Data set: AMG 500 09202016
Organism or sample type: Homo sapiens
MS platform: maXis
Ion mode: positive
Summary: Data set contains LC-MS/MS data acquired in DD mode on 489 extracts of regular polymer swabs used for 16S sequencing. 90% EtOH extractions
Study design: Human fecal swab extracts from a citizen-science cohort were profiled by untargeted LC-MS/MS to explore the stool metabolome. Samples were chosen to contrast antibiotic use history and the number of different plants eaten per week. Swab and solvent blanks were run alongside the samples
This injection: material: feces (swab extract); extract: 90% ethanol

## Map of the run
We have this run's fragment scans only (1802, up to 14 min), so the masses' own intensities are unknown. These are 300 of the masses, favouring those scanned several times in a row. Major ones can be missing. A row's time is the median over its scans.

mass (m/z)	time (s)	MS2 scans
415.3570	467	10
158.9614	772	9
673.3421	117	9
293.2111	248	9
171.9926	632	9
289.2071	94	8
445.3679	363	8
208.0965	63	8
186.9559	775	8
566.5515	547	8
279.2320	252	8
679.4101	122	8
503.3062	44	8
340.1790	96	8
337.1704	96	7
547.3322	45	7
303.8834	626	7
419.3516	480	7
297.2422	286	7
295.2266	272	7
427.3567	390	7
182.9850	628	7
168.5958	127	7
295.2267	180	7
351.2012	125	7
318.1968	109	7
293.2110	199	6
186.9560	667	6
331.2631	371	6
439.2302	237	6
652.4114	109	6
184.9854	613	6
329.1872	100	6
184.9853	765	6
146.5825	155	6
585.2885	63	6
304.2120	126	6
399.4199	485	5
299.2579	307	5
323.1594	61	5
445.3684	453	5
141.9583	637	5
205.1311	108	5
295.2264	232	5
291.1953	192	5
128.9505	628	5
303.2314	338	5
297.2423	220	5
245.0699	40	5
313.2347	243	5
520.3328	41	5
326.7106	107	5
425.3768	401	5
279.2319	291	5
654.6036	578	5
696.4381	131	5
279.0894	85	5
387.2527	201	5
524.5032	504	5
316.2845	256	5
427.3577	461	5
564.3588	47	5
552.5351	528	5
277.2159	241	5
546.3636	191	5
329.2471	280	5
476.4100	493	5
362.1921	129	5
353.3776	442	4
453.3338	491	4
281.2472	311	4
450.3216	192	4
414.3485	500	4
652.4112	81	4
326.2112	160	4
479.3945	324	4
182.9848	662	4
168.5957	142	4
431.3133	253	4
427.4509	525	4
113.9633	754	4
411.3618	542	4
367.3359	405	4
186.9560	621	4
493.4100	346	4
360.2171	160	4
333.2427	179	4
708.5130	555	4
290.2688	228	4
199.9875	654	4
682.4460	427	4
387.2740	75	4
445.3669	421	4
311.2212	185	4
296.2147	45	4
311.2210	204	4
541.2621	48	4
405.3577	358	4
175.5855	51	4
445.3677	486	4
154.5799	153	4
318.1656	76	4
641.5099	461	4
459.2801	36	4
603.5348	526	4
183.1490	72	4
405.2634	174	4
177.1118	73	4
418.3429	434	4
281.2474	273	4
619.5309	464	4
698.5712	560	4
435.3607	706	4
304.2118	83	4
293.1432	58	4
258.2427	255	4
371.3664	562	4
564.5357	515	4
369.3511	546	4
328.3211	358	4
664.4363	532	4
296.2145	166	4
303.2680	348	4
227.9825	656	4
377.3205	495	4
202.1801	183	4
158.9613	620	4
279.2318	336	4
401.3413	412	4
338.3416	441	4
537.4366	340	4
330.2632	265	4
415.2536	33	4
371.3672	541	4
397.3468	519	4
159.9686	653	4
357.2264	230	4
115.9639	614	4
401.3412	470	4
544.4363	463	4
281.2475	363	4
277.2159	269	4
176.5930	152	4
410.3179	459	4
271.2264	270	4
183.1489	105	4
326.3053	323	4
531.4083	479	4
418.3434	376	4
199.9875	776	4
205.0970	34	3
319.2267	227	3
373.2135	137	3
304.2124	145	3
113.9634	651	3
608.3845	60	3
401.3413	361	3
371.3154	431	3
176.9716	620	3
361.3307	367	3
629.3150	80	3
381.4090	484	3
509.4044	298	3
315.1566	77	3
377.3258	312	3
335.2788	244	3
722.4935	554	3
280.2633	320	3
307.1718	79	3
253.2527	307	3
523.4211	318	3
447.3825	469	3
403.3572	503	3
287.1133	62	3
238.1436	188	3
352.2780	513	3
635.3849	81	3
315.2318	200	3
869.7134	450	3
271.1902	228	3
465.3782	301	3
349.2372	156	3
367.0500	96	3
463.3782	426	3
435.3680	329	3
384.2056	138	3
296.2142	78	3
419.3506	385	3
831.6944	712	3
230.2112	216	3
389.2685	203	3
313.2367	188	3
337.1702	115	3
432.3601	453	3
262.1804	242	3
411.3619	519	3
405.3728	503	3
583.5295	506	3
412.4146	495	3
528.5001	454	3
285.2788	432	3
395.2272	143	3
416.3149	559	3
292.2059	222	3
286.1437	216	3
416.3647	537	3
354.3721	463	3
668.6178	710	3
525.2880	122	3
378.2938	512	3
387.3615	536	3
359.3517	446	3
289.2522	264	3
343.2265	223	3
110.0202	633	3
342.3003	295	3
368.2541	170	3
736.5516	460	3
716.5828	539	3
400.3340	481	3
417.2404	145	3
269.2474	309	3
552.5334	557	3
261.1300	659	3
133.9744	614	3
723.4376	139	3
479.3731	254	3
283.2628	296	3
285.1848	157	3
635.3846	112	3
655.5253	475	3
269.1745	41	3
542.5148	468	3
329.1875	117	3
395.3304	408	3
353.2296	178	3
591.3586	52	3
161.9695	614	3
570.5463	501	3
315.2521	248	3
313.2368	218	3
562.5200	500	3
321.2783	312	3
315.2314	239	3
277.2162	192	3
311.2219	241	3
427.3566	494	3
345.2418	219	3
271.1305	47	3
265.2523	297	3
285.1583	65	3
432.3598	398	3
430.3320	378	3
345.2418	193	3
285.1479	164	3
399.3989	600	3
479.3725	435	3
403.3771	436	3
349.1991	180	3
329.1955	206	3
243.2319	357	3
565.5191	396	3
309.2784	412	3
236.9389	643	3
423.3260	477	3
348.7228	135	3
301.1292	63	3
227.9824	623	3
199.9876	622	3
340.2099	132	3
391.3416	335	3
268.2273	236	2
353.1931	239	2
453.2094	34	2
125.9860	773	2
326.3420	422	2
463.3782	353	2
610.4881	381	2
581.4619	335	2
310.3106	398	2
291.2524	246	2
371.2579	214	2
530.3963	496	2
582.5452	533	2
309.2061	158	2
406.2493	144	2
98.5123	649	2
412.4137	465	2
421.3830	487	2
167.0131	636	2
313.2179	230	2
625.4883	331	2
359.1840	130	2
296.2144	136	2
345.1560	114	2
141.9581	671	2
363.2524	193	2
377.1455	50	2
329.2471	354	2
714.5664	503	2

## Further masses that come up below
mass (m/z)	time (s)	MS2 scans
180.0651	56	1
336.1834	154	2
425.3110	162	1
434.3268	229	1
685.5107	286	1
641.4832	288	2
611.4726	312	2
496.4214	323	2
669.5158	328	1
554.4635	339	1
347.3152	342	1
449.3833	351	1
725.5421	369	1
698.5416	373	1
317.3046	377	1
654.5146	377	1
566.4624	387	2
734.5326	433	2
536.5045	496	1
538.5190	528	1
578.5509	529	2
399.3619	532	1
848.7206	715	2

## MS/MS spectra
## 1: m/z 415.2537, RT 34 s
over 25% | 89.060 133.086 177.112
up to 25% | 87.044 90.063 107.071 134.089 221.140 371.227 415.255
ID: [M+H]+, C18H38O10, OCCOCCOCCOCCOCCOCCOCCOCCOCCO, Nonaethylene glycol [level 2].
Annotated peaks: m/z 87.044 C4H7O2+ | m/z 89.060 C4H9O2+ (*CCOCCO) | m/z 107.071 C4H11O3+ (*OCCOCCO) | m/z 133.086 C6H13O3+ (*CCOCCOCCO) | m/z 177.112 C8H17O4+ (*CCOCCOCCOCCO) | m/z 371.227 C16H35O9+ loss of C2H4O | m/z 415.255 C18H39O10+ (precursor)

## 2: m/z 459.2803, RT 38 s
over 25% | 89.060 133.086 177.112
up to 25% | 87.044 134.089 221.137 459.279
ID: Level 3: C20H42O11 | [M+H]+ | decaethylene glycol or isomer | OCCOCCOCCOCCOCCOCCOCCOCCOCCOCCO.
Annotated peaks: m/z 87.044 C4H7O2+ | m/z 89.060 C4H9O2+ | m/z 133.086 C6H13O3+ | m/z 177.112 C8H17O4+ | m/z 221.137 C10H21O5+ | m/z 459.279 C20H43O11+ (precursor)

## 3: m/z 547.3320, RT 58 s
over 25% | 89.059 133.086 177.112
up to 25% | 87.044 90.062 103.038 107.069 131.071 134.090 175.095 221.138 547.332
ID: Likely dodecaethylene glycol, OCCOCCOCCOCCOCCOCCOCCOCCOCCOCCOCCOCCO (C24H50O13, [M+H]+). Confidence 0.71.
Annotated peaks: m/z 87.044 C4H7O2+ | m/z 89.059 C4H9O2+ (*CCOCCO) | m/z 103.038 C4H7O3+ | m/z 131.071 C6H11O3+ | m/z 133.086 C6H13O3+ (*CCOCCOCCO) | m/z 175.095 C8H15O4+ | m/z 177.112 C8H17O4+ (*CCOCCOCCOCCO) | m/z 221.138 C10H21O5+ (*CCOCCOCCOCCOCCO) | m/z 547.332 C24H51O13+ (precursor)
Candidates for C24H50O13 [M+H]+, with the chance of each: dodecaethylene glycol, OCCOCCOCCOCCOCCOCCOCCOCCOCCOCCOCCOCCO: 0.71 | none of these: 0.29

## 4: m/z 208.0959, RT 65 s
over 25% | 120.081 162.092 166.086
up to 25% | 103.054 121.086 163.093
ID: [M+H]+ of N-acetylphenylalanine (C11H13NO3); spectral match. CC(=O)NC(Cc1ccccc1)C(=O)O.
Annotated peaks: m/z 103.054 C8H7+ | m/z 120.081 C8H10N+ phenylalanine immonium | m/z 166.086 C9H12NO2+ loss of C2H2O

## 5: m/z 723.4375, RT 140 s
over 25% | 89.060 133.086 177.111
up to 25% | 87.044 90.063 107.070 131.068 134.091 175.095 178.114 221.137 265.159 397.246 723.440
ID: [M+H]+ of C32H66O17; best candidate, uncertain: HO-PEG16-OH, OCCOCCOCCOCCOCCOCCOCCOCCOCCOCCOCCOCCOCCOCCOCCOCCO. Confidence 0.70. Likely class: Organooxygen compounds.
Annotated peaks: m/z 87.044 C4H7O2+ | m/z 89.060 C4H9O2+ | m/z 107.070 C4H11O3+ | m/z 133.086 C6H13O3+ | m/z 177.111 C8H17O4+ | m/z 221.137 C10H21O5+ | m/z 723.440 C32H67O17+ (precursor)
Candidates for C32H66O17 [M+H]+, with the chance of each: HO-PEG16-OH, OCCOCCOCCOCCOCCOCCOCCOCCOCCOCCOCCOCCOCCOCCOCCOCCO: 0.70 | none of these: 0.30

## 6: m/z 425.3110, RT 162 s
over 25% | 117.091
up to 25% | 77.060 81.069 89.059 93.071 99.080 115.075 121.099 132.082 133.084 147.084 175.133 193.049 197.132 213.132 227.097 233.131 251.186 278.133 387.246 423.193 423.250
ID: [M+H]+ of C21H44O8; best candidate, uncertain: PPG (7), CC(O)COC(C)COC(C)COC(C)COC(C)COC(C)COC(C)CO. Confidence 0.52. Likely class: Organooxygen compounds.
Annotated peaks: m/z 77.060 C3H9O2+ | m/z 89.059 C4H9O2+ | m/z 99.080 C6H11O+ | m/z 115.075 C6H11O2+ | m/z 117.091 C6H13O2+ | m/z 175.133 C9H19O3+ | m/z 197.132 C15H17+ | m/z 251.186 C12H27O5+
Candidates for C21H44O8 [M+H]+, with the chance of each: PPG (7), CC(O)COC(C)COC(C)COC(C)COC(C)COC(C)COC(C)CO: 0.52 | CC(O)COCC(C)OCC(C)OCC(C)OCC(C)OCC(C)OCC(C)O: 0.11 | none of these: 0.37

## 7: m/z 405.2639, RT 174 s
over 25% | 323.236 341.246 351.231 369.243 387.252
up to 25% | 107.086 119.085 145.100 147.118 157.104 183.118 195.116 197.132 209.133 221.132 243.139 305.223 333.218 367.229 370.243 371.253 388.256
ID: Tentative: 3a-7,12-diketo-cholanic-acid (C24H36O5, [M+H]+), CC(CCC(=O)O)C1CCC2C3C(=O)CC4CC(O)CCC4(C)C3CC(=O)C12C, or a close isomer.
Annotated peaks: m/z 195.116 C15H15+ | m/z 197.132 C15H17+ | m/z 323.236 C23H31O+ | m/z 341.246 C23H33O2+ loss of CH2O2 + H2O | m/z 351.231 C24H31O2+ loss of 3 H2O | m/z 369.243 C24H33O3+ loss of 2 H2O | m/z 387.252 C24H35O4+ loss of H2O

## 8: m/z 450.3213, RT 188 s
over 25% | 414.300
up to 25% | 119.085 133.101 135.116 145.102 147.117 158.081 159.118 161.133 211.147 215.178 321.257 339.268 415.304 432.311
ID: [M+H]+ of C26H43NO5: Glycoursodeoxycholic acid, CC(CCC(=O)NCC(=O)O)C1CCC2C3C(O)CC4CC(O)CCC4(C)C3CCC12C, or an isomer much like it. Confidence 0.96.
Annotated peaks: m/z 119.085 C9H11+ | m/z 133.101 C10H13+ | m/z 135.116 C10H15+ | m/z 145.102 C11H13+ | m/z 147.117 C11H15+ | m/z 158.081 C7H12NO3+ | m/z 161.133 C12H17+ | m/z 211.147 C16H19+ | m/z 321.257 C24H33+ | m/z 339.268 C24H35O+ | m/z 414.300 C26H40NO3+ loss of 2 H2O | m/z 432.311 C26H42NO4+ loss of H2O

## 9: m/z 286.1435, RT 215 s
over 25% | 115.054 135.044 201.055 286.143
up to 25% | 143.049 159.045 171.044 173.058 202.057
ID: Piperine, C17H19NO3, [M+H]+, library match (level 2). SMILES C(=CC=CC(=O)N1CCCCC1)c1ccc2c(c1)OCO2 Isomers are not excluded.
Annotated peaks: m/z 115.054 C9H7+ | m/z 135.044 C8H7O2+ | m/z 143.049 C10H7O+ | m/z 171.044 C11H7O2+ | m/z 173.058 C11H9O2+ (*C=CC=Cc1ccc2c(c1)OCO2) | m/z 201.055 C12H9O3+ (*C(=O)C=CC=Cc1ccc2c(c1)OCO2) | m/z 286.143 C17H20NO3+ (precursor)

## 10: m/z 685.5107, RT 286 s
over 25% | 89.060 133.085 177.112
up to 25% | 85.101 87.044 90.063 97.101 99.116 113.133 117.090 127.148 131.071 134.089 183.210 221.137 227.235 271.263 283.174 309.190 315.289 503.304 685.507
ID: [M+H]+ of C35H72O12; a weak lead is CCCCCCCCCCCCCOCCOCCOCCOCCOCCOCCOCCOCCOCCOCCOCCO or something close to it. Confidence 0.51.
Annotated peaks: m/z 85.101 C6H13+ | m/z 87.044 C4H7O2+ | m/z 89.060 C4H9O2+ | m/z 97.101 C7H13+ | m/z 99.116 C7H15+ | m/z 117.090 C6H13O2+ | m/z 127.148 C9H19+ | m/z 133.085 C6H13O3+ | m/z 177.112 C8H17O4+ | m/z 183.210 C13H27+ | m/z 271.263 C17H35O2+ | m/z 283.174 C12H27O7+ | m/z 309.190 C14H29O7+ | m/z 315.289 C19H39O3+ | m/z 503.304 C22H47O12+ | m/z 685.507 C35H73O12+ (precursor)
Candidates for C35H72O12 [M+H]+, with the chance of each: CCCCCCCCCCCCCOCCOCCOCCOCCOCCOCCOCCOCCOCCOCCOCCO: 0.37 | CC(C)CCCCCCCCCCOCCOCCOCCOCCOCCOCCOCCOCCOCCOCCOCCO: 0.04 | none of these: 0.59

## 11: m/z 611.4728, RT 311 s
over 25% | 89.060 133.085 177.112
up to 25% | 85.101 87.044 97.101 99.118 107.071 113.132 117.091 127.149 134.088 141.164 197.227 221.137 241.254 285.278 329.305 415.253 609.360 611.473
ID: [M+H]+ of C32H66O10; a weak lead is CCCCCCCCCCCCCCOCCOCCOCCOCCOCCOCCOCCOCCOCCO or something close to it. Confidence 0.51.
Annotated peaks: m/z 85.101 C6H13+ | m/z 87.044 C4H7O2+ | m/z 89.060 C4H9O2+ | m/z 97.101 C7H13+ | m/z 107.071 C4H11O3+ | m/z 113.132 C8H17+ | m/z 117.091 C6H13O2+ | m/z 127.149 C9H19+ | m/z 133.085 C6H13O3+ | m/z 141.164 C10H21+ | m/z 177.112 C8H17O4+ | m/z 197.227 C14H29+ | m/z 221.137 C10H21O5+ | m/z 285.278 C18H37O2+ | m/z 329.305 C20H41O3+ | m/z 415.253 C18H39O10+ | m/z 611.473 C32H67O10+ (precursor)
Candidates for C32H66O10 [M+H]+, with the chance of each: CCCCCCCCCCCCCCOCCOCCOCCOCCOCCOCCOCCOCCOCCO: 0.40 | none of these: 0.60

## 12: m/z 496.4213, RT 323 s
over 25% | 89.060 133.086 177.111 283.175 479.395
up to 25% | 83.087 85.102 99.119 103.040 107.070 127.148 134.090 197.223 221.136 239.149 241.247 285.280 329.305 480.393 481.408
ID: [M+NH4]+ of C26H54O7; a weak lead is 3,6,9,12,15,18-Hexaoxadotriacontan-1-ol, CCCCCCCCCCCCCCOCCOCCOCCOCCOCCOCCO or something close to it. Confidence 0.65. Likely class: Organooxygen compounds.
Annotated peaks: m/z 103.040 C4H7O3+ | m/z 107.070 C4H11O3+ | m/z 127.148 C9H19+ | m/z 239.149 C10H23O6+ | m/z 283.175 C12H27O7+ | m/z 479.395 C26H55O7+ loss of NH3

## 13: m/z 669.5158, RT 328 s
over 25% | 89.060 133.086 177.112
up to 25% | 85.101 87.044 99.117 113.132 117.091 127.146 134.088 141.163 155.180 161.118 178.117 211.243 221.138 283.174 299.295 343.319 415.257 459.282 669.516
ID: [M+H]+ of C35H72O11; a weak lead is CCCCCCCCCCCCCCCOCCOCCOCCOCCOCCOCCOCCOCCOCCOCCO or something close to it. Confidence 0.51. Likely class: Organooxygen compounds.
Annotated peaks: m/z 85.101 C6H13+ | m/z 87.044 C4H7O2+ | m/z 89.060 C4H9O2+ | m/z 99.117 C7H15+ | m/z 113.132 C8H17+ | m/z 117.091 C6H13O2+ | m/z 133.086 C6H13O3+ | m/z 141.163 C10H21+ | m/z 155.180 C11H23+ | m/z 161.118 C8H17O3+ | m/z 177.112 C8H17O4+ | m/z 221.138 C10H21O5+ | m/z 283.174 C12H27O7+ | m/z 669.516 C35H73O11+ (precursor)
Candidates for C35H72O11 [M+H]+, with the chance of each: CCCCCCCCCCCCCCCOCCOCCOCCOCCOCCOCCOCCOCCOCCOCCO: 0.38 | none of these: 0.62

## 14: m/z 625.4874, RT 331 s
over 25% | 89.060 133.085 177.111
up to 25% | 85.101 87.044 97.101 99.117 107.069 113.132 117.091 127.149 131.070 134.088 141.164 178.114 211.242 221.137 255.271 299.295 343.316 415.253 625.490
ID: [M+H]+ of C33H68O10; a weak lead is CCCCCCCCCCCCCCCOCCOCCOCCOCCOCCOCCOCCOCCOCCO or something close to it. Confidence 0.51.
Annotated peaks: m/z 85.101 C6H13+ | m/z 87.044 C4H7O2+ | m/z 89.060 C4H9O2+ | m/z 97.101 C7H13+ | m/z 99.117 C7H15+ | m/z 107.069 C4H11O3+ | m/z 113.132 C8H17+ | m/z 117.091 C6H13O2+ | m/z 131.070 C6H11O3+ | m/z 133.085 C6H13O3+ | m/z 141.164 C10H21+ | m/z 177.111 C8H17O4+ | m/z 211.242 C15H31+ | m/z 299.295 C19H39O2+ | m/z 415.253 C18H39O10+ | m/z 625.490 C33H69O10+ (precursor)
Candidates for C33H68O10 [M+H]+, with the chance of each: CCCCCCCCCCCCCCCOCCOCCOCCOCCOCCOCCOCCOCCOCCO: 0.37 | none of these: 0.63

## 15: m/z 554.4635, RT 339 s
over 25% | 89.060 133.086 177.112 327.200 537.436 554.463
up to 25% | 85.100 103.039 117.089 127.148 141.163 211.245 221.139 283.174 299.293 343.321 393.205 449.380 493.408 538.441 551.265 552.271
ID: [M+NH4]+ of C29H60O8; a weak lead is CCCCCCCCCCCCCCCOCCOCCOCCOCCOCCOCCOCCO or something close to it. Confidence 0.63.
Annotated peaks: m/z 103.039 C4H7O3+ | m/z 127.148 C9H19+ | m/z 141.163 C10H21+ | m/z 283.174 C12H27O7+ | m/z 299.293 C19H39O2+ | m/z 327.200 C14H31O8+ | m/z 493.408 C27H57O7+ loss of C2H7NO | m/z 537.436 C29H61O8+ loss of NH3 | m/z 554.463 C29H64NO8+ (precursor)

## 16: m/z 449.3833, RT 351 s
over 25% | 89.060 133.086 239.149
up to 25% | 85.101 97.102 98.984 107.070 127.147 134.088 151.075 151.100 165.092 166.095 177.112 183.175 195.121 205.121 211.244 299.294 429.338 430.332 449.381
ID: [M+H]+ of C25H52O6; a weak lead is CCCCCCCCCCCCCCCOCCOCCOCCOCCOCCO or something close to it. Confidence 0.52. Likely class: Organooxygen compounds.
Annotated peaks: m/z 85.101 C6H13+ | m/z 107.070 C4H11O3+ | m/z 127.147 C9H19+ | m/z 151.075 C9H11O2+ | m/z 183.175 C12H23O+ | m/z 239.149 C10H23O6+ | m/z 299.294 C19H39O2+ | m/z 449.381 C25H53O6+ (precursor)
Candidates for C25H52O6 [M+H]+, with the chance of each: CCCCCCCCCCCCCCCOCCOCCOCCOCCOCCO: 0.37 | none of these: 0.63

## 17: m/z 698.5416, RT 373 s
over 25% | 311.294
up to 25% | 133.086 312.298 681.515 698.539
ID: Likely CCCCCCCCCCCCCCCCCC(=O)OCCOCCOCCOCCOCCOCCOCCOCCOCCO or a close isomer (C36H72O11, [M+NH4]+). Confidence 0.70.
Annotated peaks: m/z 133.086 C6H13O3+ | m/z 311.294 C20H39O2+ | m/z 681.515 C36H73O11+ loss of NH3 | m/z 698.539 C36H76NO11+ (precursor)

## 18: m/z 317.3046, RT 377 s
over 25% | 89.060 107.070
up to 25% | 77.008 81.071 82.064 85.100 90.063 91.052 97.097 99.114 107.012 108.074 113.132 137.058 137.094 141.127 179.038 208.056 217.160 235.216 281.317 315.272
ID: Tentatively the lipid MG O-16:0 (C19H40O3, [M+H]+). A better scan would help confirm this. Confidence 0.59.
Annotated peaks: m/z 85.100 C6H13+ | m/z 107.070 C4H11O3+ | m/z 113.132 C8H17+ | m/z 141.127 C9H17O+

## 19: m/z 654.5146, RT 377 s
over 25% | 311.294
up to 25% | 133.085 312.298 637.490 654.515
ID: Likely CCCCCCCCCCCCCCCCCC(=O)OCCOCCOCCOCCOCCOCCOCCOCCO or a close isomer (C34H68O10, [M+NH4]+). Confidence 0.73.
Annotated peaks: m/z 311.294 C20H39O2+ | m/z 654.515 C34H72NO10+ (precursor)

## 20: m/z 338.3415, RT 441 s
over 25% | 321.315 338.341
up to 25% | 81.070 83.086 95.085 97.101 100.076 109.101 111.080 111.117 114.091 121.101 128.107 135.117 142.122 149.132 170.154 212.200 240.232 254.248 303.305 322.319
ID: Lipid FA 22:1 amide (C22H43NO, [M+H]+), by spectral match.
Annotated peaks: m/z 81.070 C6H9+ | m/z 83.086 C6H11+ | m/z 95.085 C7H11+ | m/z 97.101 C7H13+ | m/z 100.076 C5H10NO+ | m/z 109.101 C8H13+ | m/z 111.080 C7H11O+ | m/z 111.117 C8H15+ | m/z 114.091 C6H12NO+ | m/z 121.101 C9H13+ | m/z 128.107 C7H14NO+ | m/z 135.117 C10H15+ | m/z 142.122 C8H16NO+ | m/z 149.132 C11H17+ | m/z 170.154 C10H20NO+ | m/z 212.200 C13H26NO+ | m/z 240.232 C15H30NO+ loss of C7H14 | m/z 254.248 C16H32NO+ loss of C6H12 | m/z 303.305 C22H39+ loss of H2O + NH3 | m/z 321.315 C22H41O+ loss of NH3 | m/z 338.341 C22H44NO+ (precursor)

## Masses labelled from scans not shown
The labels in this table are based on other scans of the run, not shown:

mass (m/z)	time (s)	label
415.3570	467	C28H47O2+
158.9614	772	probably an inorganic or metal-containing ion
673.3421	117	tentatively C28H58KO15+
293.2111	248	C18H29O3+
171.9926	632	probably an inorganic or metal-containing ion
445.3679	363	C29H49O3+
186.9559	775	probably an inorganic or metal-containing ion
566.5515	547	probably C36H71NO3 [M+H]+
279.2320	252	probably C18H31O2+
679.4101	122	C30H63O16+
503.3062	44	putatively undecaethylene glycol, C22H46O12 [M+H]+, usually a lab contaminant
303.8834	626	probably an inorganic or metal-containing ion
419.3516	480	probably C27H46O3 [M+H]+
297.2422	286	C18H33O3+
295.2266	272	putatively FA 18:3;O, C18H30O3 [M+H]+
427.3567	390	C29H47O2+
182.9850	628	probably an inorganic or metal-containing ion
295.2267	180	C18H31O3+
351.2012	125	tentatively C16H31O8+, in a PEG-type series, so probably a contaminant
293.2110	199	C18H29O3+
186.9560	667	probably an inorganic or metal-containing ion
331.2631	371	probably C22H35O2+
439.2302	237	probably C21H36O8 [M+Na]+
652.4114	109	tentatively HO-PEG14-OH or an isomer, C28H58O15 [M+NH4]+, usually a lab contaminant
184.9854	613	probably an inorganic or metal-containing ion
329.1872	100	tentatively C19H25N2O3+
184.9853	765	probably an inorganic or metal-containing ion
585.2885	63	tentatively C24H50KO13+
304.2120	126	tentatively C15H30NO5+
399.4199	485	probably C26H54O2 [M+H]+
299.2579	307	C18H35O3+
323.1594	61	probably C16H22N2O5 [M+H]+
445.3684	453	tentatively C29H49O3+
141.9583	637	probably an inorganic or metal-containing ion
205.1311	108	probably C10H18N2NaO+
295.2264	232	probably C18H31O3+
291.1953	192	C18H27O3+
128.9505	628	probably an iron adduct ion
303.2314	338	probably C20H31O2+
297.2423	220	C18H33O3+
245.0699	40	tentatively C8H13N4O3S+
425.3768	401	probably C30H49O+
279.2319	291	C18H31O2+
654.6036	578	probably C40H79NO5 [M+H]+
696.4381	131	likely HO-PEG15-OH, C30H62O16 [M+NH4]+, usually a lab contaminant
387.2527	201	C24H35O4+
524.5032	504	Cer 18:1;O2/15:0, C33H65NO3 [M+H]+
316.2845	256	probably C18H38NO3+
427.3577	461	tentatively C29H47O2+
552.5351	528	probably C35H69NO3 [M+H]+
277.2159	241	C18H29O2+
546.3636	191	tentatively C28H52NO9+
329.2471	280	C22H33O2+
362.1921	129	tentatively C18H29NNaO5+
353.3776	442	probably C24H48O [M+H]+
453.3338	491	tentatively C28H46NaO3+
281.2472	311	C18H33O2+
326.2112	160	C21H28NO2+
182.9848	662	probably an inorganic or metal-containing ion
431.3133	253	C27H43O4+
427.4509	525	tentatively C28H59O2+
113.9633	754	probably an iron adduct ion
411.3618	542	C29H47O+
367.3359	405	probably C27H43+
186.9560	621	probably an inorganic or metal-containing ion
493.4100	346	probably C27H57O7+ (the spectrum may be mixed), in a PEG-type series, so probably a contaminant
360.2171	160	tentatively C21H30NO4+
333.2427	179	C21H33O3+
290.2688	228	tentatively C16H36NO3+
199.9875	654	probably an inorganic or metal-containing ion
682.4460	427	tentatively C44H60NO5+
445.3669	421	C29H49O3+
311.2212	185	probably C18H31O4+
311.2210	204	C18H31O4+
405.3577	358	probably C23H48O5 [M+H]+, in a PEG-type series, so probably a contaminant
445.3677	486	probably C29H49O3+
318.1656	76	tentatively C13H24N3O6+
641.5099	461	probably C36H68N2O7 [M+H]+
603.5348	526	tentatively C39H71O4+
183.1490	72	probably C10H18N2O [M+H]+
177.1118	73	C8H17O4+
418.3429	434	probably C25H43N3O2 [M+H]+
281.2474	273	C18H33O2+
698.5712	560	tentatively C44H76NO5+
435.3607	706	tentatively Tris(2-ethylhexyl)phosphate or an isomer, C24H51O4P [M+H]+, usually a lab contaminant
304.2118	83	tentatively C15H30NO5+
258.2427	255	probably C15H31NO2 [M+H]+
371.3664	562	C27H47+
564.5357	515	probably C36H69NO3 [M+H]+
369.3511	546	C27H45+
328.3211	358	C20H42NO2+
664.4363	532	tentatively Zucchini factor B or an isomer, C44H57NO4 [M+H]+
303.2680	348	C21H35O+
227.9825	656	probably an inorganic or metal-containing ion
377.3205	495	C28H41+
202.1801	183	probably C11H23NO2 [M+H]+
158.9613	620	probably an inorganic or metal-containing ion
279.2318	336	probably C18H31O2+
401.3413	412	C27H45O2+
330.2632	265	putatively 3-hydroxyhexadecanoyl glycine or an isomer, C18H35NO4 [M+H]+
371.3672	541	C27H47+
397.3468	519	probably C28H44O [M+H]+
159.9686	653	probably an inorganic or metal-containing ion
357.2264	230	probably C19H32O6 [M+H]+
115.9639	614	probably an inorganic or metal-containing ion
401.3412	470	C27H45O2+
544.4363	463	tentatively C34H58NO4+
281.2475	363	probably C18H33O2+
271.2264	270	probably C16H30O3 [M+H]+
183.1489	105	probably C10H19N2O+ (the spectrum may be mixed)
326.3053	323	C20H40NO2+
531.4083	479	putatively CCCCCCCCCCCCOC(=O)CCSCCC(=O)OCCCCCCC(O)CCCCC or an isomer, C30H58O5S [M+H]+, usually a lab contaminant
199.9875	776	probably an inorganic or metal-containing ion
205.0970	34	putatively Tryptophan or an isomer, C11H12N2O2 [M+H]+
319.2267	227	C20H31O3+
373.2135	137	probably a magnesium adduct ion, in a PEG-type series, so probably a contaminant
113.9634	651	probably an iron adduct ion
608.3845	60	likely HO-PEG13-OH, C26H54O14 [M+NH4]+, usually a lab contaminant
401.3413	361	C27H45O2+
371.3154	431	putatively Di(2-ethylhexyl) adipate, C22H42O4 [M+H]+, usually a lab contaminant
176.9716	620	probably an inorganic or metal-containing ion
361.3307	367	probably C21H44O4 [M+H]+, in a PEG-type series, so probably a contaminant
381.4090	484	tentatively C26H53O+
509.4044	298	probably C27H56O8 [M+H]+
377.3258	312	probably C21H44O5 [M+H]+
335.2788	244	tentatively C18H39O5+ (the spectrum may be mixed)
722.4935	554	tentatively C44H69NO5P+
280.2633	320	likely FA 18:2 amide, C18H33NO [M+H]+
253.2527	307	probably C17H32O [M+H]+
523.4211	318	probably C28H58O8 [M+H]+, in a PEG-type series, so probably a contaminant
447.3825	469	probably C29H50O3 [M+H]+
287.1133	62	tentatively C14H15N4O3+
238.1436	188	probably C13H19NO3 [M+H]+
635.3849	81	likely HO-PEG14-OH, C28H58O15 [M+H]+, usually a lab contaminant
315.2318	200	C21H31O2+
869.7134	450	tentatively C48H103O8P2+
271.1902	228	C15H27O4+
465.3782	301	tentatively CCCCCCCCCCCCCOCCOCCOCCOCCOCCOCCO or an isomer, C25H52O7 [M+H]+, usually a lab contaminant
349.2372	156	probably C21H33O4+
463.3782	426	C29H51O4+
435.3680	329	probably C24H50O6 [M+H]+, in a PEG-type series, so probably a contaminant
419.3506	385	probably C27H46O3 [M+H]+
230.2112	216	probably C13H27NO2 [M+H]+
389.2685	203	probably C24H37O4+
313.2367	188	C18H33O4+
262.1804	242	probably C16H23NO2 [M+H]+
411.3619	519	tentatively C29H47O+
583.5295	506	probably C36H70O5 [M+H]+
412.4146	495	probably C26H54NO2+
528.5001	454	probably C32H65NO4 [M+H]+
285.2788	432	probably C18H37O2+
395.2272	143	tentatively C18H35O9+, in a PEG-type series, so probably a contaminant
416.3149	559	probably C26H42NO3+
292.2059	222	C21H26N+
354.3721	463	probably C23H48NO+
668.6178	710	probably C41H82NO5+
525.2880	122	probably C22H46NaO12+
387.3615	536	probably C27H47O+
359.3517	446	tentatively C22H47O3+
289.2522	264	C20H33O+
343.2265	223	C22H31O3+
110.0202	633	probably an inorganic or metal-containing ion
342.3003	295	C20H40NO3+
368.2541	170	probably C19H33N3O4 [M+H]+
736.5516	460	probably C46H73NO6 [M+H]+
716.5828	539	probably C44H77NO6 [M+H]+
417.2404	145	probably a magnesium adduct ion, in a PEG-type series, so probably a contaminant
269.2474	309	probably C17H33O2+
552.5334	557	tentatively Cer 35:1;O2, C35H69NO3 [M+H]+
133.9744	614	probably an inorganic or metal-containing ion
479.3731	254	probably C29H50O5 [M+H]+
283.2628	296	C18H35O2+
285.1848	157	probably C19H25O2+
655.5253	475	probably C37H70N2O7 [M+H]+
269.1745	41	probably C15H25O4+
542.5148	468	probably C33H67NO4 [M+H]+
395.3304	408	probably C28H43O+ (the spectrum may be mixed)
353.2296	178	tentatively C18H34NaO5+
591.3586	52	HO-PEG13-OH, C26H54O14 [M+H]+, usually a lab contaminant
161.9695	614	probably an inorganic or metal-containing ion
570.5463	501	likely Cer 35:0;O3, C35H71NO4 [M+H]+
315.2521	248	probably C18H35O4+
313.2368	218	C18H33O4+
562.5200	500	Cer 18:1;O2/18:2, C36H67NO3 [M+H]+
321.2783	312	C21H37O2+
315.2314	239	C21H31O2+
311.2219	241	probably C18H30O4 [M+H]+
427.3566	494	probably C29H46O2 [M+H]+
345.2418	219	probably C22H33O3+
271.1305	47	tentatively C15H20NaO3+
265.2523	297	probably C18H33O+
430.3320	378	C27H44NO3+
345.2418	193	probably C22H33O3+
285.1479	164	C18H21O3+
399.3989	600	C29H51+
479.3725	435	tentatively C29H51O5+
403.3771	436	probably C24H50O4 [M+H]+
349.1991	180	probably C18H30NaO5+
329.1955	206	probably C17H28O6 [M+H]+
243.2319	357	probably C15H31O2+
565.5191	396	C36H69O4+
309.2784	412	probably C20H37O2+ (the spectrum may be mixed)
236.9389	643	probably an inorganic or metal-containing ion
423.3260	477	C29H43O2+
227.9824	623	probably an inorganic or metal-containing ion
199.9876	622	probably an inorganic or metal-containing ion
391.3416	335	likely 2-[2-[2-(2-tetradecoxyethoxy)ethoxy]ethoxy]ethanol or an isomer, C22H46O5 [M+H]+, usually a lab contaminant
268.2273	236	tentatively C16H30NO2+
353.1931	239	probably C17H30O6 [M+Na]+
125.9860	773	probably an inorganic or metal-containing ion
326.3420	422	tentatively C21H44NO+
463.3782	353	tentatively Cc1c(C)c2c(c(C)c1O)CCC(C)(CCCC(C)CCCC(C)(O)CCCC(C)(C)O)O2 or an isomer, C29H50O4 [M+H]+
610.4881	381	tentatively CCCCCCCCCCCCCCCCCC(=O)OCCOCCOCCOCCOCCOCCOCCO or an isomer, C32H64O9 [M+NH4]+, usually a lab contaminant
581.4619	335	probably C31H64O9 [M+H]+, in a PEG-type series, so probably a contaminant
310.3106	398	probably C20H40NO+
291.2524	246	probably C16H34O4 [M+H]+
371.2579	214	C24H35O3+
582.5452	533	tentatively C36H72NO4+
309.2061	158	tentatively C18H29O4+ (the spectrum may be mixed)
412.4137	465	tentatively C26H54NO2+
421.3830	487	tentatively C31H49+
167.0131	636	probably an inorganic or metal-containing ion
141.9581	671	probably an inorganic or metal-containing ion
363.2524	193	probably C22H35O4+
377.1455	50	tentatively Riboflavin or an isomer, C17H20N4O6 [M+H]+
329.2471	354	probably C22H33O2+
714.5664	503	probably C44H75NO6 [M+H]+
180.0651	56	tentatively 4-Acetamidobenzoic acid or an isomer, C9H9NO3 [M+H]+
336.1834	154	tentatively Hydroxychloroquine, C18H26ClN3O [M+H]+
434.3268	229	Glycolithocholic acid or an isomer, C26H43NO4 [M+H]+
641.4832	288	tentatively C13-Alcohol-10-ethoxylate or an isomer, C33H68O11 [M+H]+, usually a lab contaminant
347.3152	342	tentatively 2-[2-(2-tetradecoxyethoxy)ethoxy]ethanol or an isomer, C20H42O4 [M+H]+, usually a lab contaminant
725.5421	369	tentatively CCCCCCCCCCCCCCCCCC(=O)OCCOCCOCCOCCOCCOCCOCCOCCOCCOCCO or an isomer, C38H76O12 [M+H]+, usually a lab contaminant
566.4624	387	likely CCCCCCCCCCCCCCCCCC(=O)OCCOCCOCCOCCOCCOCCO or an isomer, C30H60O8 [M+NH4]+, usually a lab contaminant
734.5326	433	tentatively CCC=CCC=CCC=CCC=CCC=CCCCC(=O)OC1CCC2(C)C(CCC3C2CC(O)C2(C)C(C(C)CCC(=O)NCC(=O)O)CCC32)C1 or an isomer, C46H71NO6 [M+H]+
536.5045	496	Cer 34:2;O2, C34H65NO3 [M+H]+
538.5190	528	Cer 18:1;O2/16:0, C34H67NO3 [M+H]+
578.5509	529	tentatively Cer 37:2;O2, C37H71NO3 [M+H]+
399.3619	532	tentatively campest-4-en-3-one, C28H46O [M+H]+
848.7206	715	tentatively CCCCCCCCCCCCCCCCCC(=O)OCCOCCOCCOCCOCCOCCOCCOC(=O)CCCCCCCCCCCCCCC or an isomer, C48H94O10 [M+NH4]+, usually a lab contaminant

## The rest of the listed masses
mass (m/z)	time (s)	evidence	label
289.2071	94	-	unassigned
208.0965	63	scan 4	putatively N-acetylphenylalanine, C11H13NO3 [M+H]+
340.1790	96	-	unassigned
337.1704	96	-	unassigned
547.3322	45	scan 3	likely dodecaethylene glycol, C24H50O13 [M+H]+, usually a lab contaminant
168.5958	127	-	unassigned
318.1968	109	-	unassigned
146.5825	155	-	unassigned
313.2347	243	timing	probably [M+Na]+ of the molecule that gives 291.2524 (C16H34O4)
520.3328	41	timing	probably [M+NH4]+ of the molecule that gives 503.3062 (putatively undecaethylene glycol), usually a lab contaminant
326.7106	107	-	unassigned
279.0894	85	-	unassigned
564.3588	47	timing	probably [M+NH4]+ of the molecule that gives 547.3322 (likely dodecaethylene glycol), usually a lab contaminant
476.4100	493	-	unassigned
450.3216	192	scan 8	Glycoursodeoxycholic acid or an isomer, C26H43NO5 [M+H]+
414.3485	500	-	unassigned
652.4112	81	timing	probably [M+NH4]+ of the molecule that gives 635.3849 (likely HO-PEG14-OH), usually a lab contaminant
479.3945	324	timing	probably [M+H]+ of the molecule that gives 496.4214 (tentatively 3,6,9,12,15,18-Hexaoxadotriacontan-1-ol or an isomer), usually a lab contaminant
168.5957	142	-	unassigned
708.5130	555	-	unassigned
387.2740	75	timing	probably [2M+Na]+ of the molecule that gives 183.1490 (C10H18N2O)
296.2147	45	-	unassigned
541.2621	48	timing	probably [M+K]+ of the molecule that gives 503.3062 (putatively undecaethylene glycol), usually a lab contaminant
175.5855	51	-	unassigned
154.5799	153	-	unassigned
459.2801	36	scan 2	tentatively decaethylene glycol or an isomer, C20H42O11 [M+H]+, usually a lab contaminant
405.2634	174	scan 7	tentatively 3a-7,12-diketo-cholanic-acid or an isomer, C24H36O5 [M+H]+
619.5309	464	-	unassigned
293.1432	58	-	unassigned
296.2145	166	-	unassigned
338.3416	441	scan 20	putatively FA 22:1 amide, C22H43NO [M+H]+, usually a lab contaminant
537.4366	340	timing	probably [M+H]+ of the molecule that gives 554.4635 (tentatively CCCCCCCCCCCCCCCOCCOCCOCCOCCOCCOCCOCCO or an isomer), usually a lab contaminant
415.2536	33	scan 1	putatively Nonaethylene glycol, C18H38O10 [M+H]+, usually a lab contaminant
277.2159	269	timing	probably [M+H-H2O]+ of the molecule that gives 295.2266 (putatively FA 18:3;O)
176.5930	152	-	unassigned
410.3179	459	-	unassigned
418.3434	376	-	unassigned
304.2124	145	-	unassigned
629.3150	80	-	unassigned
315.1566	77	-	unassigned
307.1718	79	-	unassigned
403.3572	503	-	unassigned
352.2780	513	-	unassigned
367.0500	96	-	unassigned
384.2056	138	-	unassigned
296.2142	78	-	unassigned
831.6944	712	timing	probably [M+H]+ of the molecule that gives 848.7206 (C48H94O10), usually a lab contaminant
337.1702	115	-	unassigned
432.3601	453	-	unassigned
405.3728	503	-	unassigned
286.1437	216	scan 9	putatively Piperine, C17H19NO3 [M+H]+
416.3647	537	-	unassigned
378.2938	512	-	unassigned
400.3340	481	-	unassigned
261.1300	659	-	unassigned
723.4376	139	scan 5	tentatively HO-PEG16-OH, C32H66O17 [M+H]+, usually a lab contaminant
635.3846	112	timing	probably [M+H]+ of the molecule that gives 652.4114 (tentatively HO-PEG14-OH or an isomer), usually a lab contaminant
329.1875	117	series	probably a PEG-type polymer or detergent, in a series 44.026 Da apart in neutral mass
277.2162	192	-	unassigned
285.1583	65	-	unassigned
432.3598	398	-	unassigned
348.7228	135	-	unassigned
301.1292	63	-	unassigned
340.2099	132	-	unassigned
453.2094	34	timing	probably [M+K]+ of the molecule that gives 415.2536 (putatively Nonaethylene glycol), usually a lab contaminant
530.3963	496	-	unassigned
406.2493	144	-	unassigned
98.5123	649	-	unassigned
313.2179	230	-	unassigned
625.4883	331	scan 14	tentatively CCCCCCCCCCCCCCCOCCOCCOCCOCCOCCOCCOCCOCCOCCO or an isomer, C33H68O10 [M+H]+, usually a lab contaminant
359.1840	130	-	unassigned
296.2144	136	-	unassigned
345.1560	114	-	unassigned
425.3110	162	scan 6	tentatively PPG (7), C21H44O8 [M+H]+, usually a lab contaminant
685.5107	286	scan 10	tentatively CCCCCCCCCCCCCOCCOCCOCCOCCOCCOCCOCCOCCOCCOCCOCCO or an isomer, C35H72O12 [M+H]+, usually a lab contaminant
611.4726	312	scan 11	tentatively CCCCCCCCCCCCCCOCCOCCOCCOCCOCCOCCOCCOCCOCCO or an isomer, C32H66O10 [M+H]+, usually a lab contaminant
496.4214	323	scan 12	tentatively 3,6,9,12,15,18-Hexaoxadotriacontan-1-ol or an isomer, C26H54O7 [M+NH4]+, usually a lab contaminant
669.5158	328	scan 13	tentatively CCCCCCCCCCCCCCCOCCOCCOCCOCCOCCOCCOCCOCCOCCOCCO or an isomer, C35H72O11 [M+H]+, usually a lab contaminant
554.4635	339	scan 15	tentatively CCCCCCCCCCCCCCCOCCOCCOCCOCCOCCOCCOCCO or an isomer, C29H60O8 [M+NH4]+, usually a lab contaminant
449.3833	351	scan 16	tentatively CCCCCCCCCCCCCCCOCCOCCOCCOCCOCCO or an isomer, C25H52O6 [M+H]+, usually a lab contaminant
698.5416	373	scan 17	likely CCCCCCCCCCCCCCCCCC(=O)OCCOCCOCCOCCOCCOCCOCCOCCOCCO or an isomer, C36H72O11 [M+NH4]+, usually a lab contaminant
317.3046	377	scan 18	tentatively MG O-16:0, C19H40O3 [M+H]+, though it lies in a PEG-type series
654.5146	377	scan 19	likely CCCCCCCCCCCCCCCCCC(=O)OCCOCCOCCOCCOCCOCCOCCOCCO or an isomer, C34H68O10 [M+NH4]+, usually a lab contaminant

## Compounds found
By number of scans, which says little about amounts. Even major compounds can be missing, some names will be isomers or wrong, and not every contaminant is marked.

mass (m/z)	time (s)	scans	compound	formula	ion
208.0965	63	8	putatively N-acetylphenylalanine	C11H13NO3	[M+H]+
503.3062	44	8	putatively undecaethylene glycol, usually a lab contaminant	C22H46O12	[M+H]+
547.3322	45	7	likely dodecaethylene glycol, usually a lab contaminant	C24H50O13	[M+H]+
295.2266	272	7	putatively FA 18:3;O	C18H30O3	[M+H]+
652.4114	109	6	tentatively HO-PEG14-OH or an isomer, usually a lab contaminant	C28H58O15	[M+NH4]+
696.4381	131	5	likely HO-PEG15-OH, usually a lab contaminant	C30H62O16	[M+NH4]+
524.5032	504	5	Cer 18:1;O2/15:0	C33H65NO3	[M+H]+
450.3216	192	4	Glycoursodeoxycholic acid or an isomer	C26H43NO5	[M+H]+
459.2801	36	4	tentatively decaethylene glycol or an isomer, usually a lab contaminant	C20H42O11	[M+H]+
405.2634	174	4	tentatively 3a-7,12-diketo-cholanic-acid or an isomer	C24H36O5	[M+H]+
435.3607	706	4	tentatively Tris(2-ethylhexyl)phosphate or an isomer, usually a lab contaminant	C24H51O4P	[M+H]+
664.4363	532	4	tentatively Zucchini factor B or an isomer	C44H57NO4	[M+H]+
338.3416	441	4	putatively FA 22:1 amide, usually a lab contaminant	C22H43NO	[M+H]+
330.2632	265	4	putatively 3-hydroxyhexadecanoyl glycine or an isomer	C18H35NO4	[M+H]+
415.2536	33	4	putatively Nonaethylene glycol, usually a lab contaminant	C18H38O10	[M+H]+
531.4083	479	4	putatively CCCCCCCCCCCCOC(=O)CCSCCC(=O)OCCCCCCC(O)CCCCC or an isomer, usually a lab contaminant	C30H58O5S	[M+H]+
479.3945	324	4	tentatively 3,6,9,12,15,18-Hexaoxadotriacontan-1-ol or an isomer, usually a lab contaminant	C26H54O7	probably [M+H]+
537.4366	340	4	tentatively CCCCCCCCCCCCCCCOCCOCCOCCOCCOCCOCCOCCO or an isomer, usually a lab contaminant	C29H60O8	probably [M+H]+
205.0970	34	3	putatively Tryptophan or an isomer	C11H12N2O2	[M+H]+
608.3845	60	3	likely HO-PEG13-OH, usually a lab contaminant	C26H54O14	[M+NH4]+
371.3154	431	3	putatively Di(2-ethylhexyl) adipate, usually a lab contaminant	C22H42O4	[M+H]+
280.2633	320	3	likely FA 18:2 amide	C18H33NO	[M+H]+
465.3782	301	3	tentatively CCCCCCCCCCCCCOCCOCCOCCOCCOCCOCCO or an isomer, usually a lab contaminant	C25H52O7	[M+H]+
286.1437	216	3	putatively Piperine	C17H19NO3	[M+H]+
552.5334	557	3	tentatively Cer 35:1;O2	C35H69NO3	[M+H]+
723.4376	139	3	tentatively HO-PEG16-OH, usually a lab contaminant	C32H66O17	[M+H]+
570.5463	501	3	likely Cer 35:0;O3	C35H71NO4	[M+H]+
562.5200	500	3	Cer 18:1;O2/18:2	C36H67NO3	[M+H]+
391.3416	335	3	likely 2-[2-[2-(2-tetradecoxyethoxy)ethoxy]ethoxy]ethanol or an isomer, usually a lab contaminant	C22H46O5	[M+H]+
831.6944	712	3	tentatively CCCCCCCCCCCCCCCCCC(=O)OCCOCCOCCOCCOCCOCCOCCOC(=O)CCCCCCCCCCCCCCC or an isomer, usually a lab contaminant	C48H94O10	probably [M+H]+
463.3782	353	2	tentatively Cc1c(C)c2c(c(C)c1O)CCC(C)(CCCC(C)CCCC(C)(O)CCCC(C)(C)O)O2 or an isomer	C29H50O4	[M+H]+
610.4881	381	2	tentatively CCCCCCCCCCCCCCCCCC(=O)OCCOCCOCCOCCOCCOCCOCCO or an isomer, usually a lab contaminant	C32H64O9	[M+NH4]+
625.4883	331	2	tentatively CCCCCCCCCCCCCCCOCCOCCOCCOCCOCCOCCOCCOCCOCCO or an isomer, usually a lab contaminant	C33H68O10	[M+H]+
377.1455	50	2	tentatively Riboflavin or an isomer	C17H20N4O6	[M+H]+
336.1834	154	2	tentatively Hydroxychloroquine	C18H26ClN3O	[M+H]+
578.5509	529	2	tentatively Cer 37:2;O2	C37H71NO3	[M+H]+
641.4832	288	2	tentatively C13-Alcohol-10-ethoxylate or an isomer, usually a lab contaminant	C33H68O11	[M+H]+
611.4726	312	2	tentatively CCCCCCCCCCCCCCOCCOCCOCCOCCOCCOCCOCCOCCOCCO or an isomer, usually a lab contaminant	C32H66O10	[M+H]+
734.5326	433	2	tentatively CCC=CCC=CCC=CCC=CCC=CCCCC(=O)OC1CCC2(C)C(CCC3C2CC(O)C2(C)C(C(C)CCC(=O)NCC(=O)O)CCC32)C1 or an isomer	C46H71NO6	[M+H]+
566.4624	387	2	likely CCCCCCCCCCCCCCCCCC(=O)OCCOCCOCCOCCOCCOCCO or an isomer, usually a lab contaminant	C30H60O8	[M+NH4]+
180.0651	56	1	tentatively 4-Acetamidobenzoic acid or an isomer	C9H9NO3	[M+H]+
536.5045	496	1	Cer 34:2;O2	C34H65NO3	[M+H]+
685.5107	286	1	tentatively CCCCCCCCCCCCCOCCOCCOCCOCCOCCOCCOCCOCCOCCOCCOCCO or an isomer, usually a lab contaminant	C35H72O12	[M+H]+
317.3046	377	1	tentatively MG O-16:0	C19H40O3	[M+H]+
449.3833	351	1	tentatively CCCCCCCCCCCCCCCOCCOCCOCCOCCOCCO or an isomer, usually a lab contaminant	C25H52O6	[M+H]+
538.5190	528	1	Cer 18:1;O2/16:0	C34H67NO3	[M+H]+
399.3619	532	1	tentatively campest-4-en-3-one	C28H46O	[M+H]+
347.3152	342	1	tentatively 2-[2-(2-tetradecoxyethoxy)ethoxy]ethanol or an isomer, usually a lab contaminant	C20H42O4	[M+H]+
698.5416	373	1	likely CCCCCCCCCCCCCCCCCC(=O)OCCOCCOCCOCCOCCOCCOCCOCCOCCO or an isomer, usually a lab contaminant	C36H72O11	[M+NH4]+
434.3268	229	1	Glycolithocholic acid or an isomer	C26H43NO4	[M+H]+
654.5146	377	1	likely CCCCCCCCCCCCCCCCCC(=O)OCCOCCOCCOCCOCCOCCOCCOCCO or an isomer, usually a lab contaminant	C34H68O10	[M+NH4]+
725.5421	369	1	tentatively CCCCCCCCCCCCCCCCCC(=O)OCCOCCOCCOCCOCCOCCOCCOCCOCCOCCO or an isomer, usually a lab contaminant	C38H76O12	[M+H]+
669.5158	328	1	tentatively CCCCCCCCCCCCCCCOCCOCCOCCOCCOCCOCCOCCOCCOCCOCCO or an isomer, usually a lab contaminant	C35H72O11	[M+H]+
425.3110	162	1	tentatively PPG (7), usually a lab contaminant	C21H44O8	[M+H]+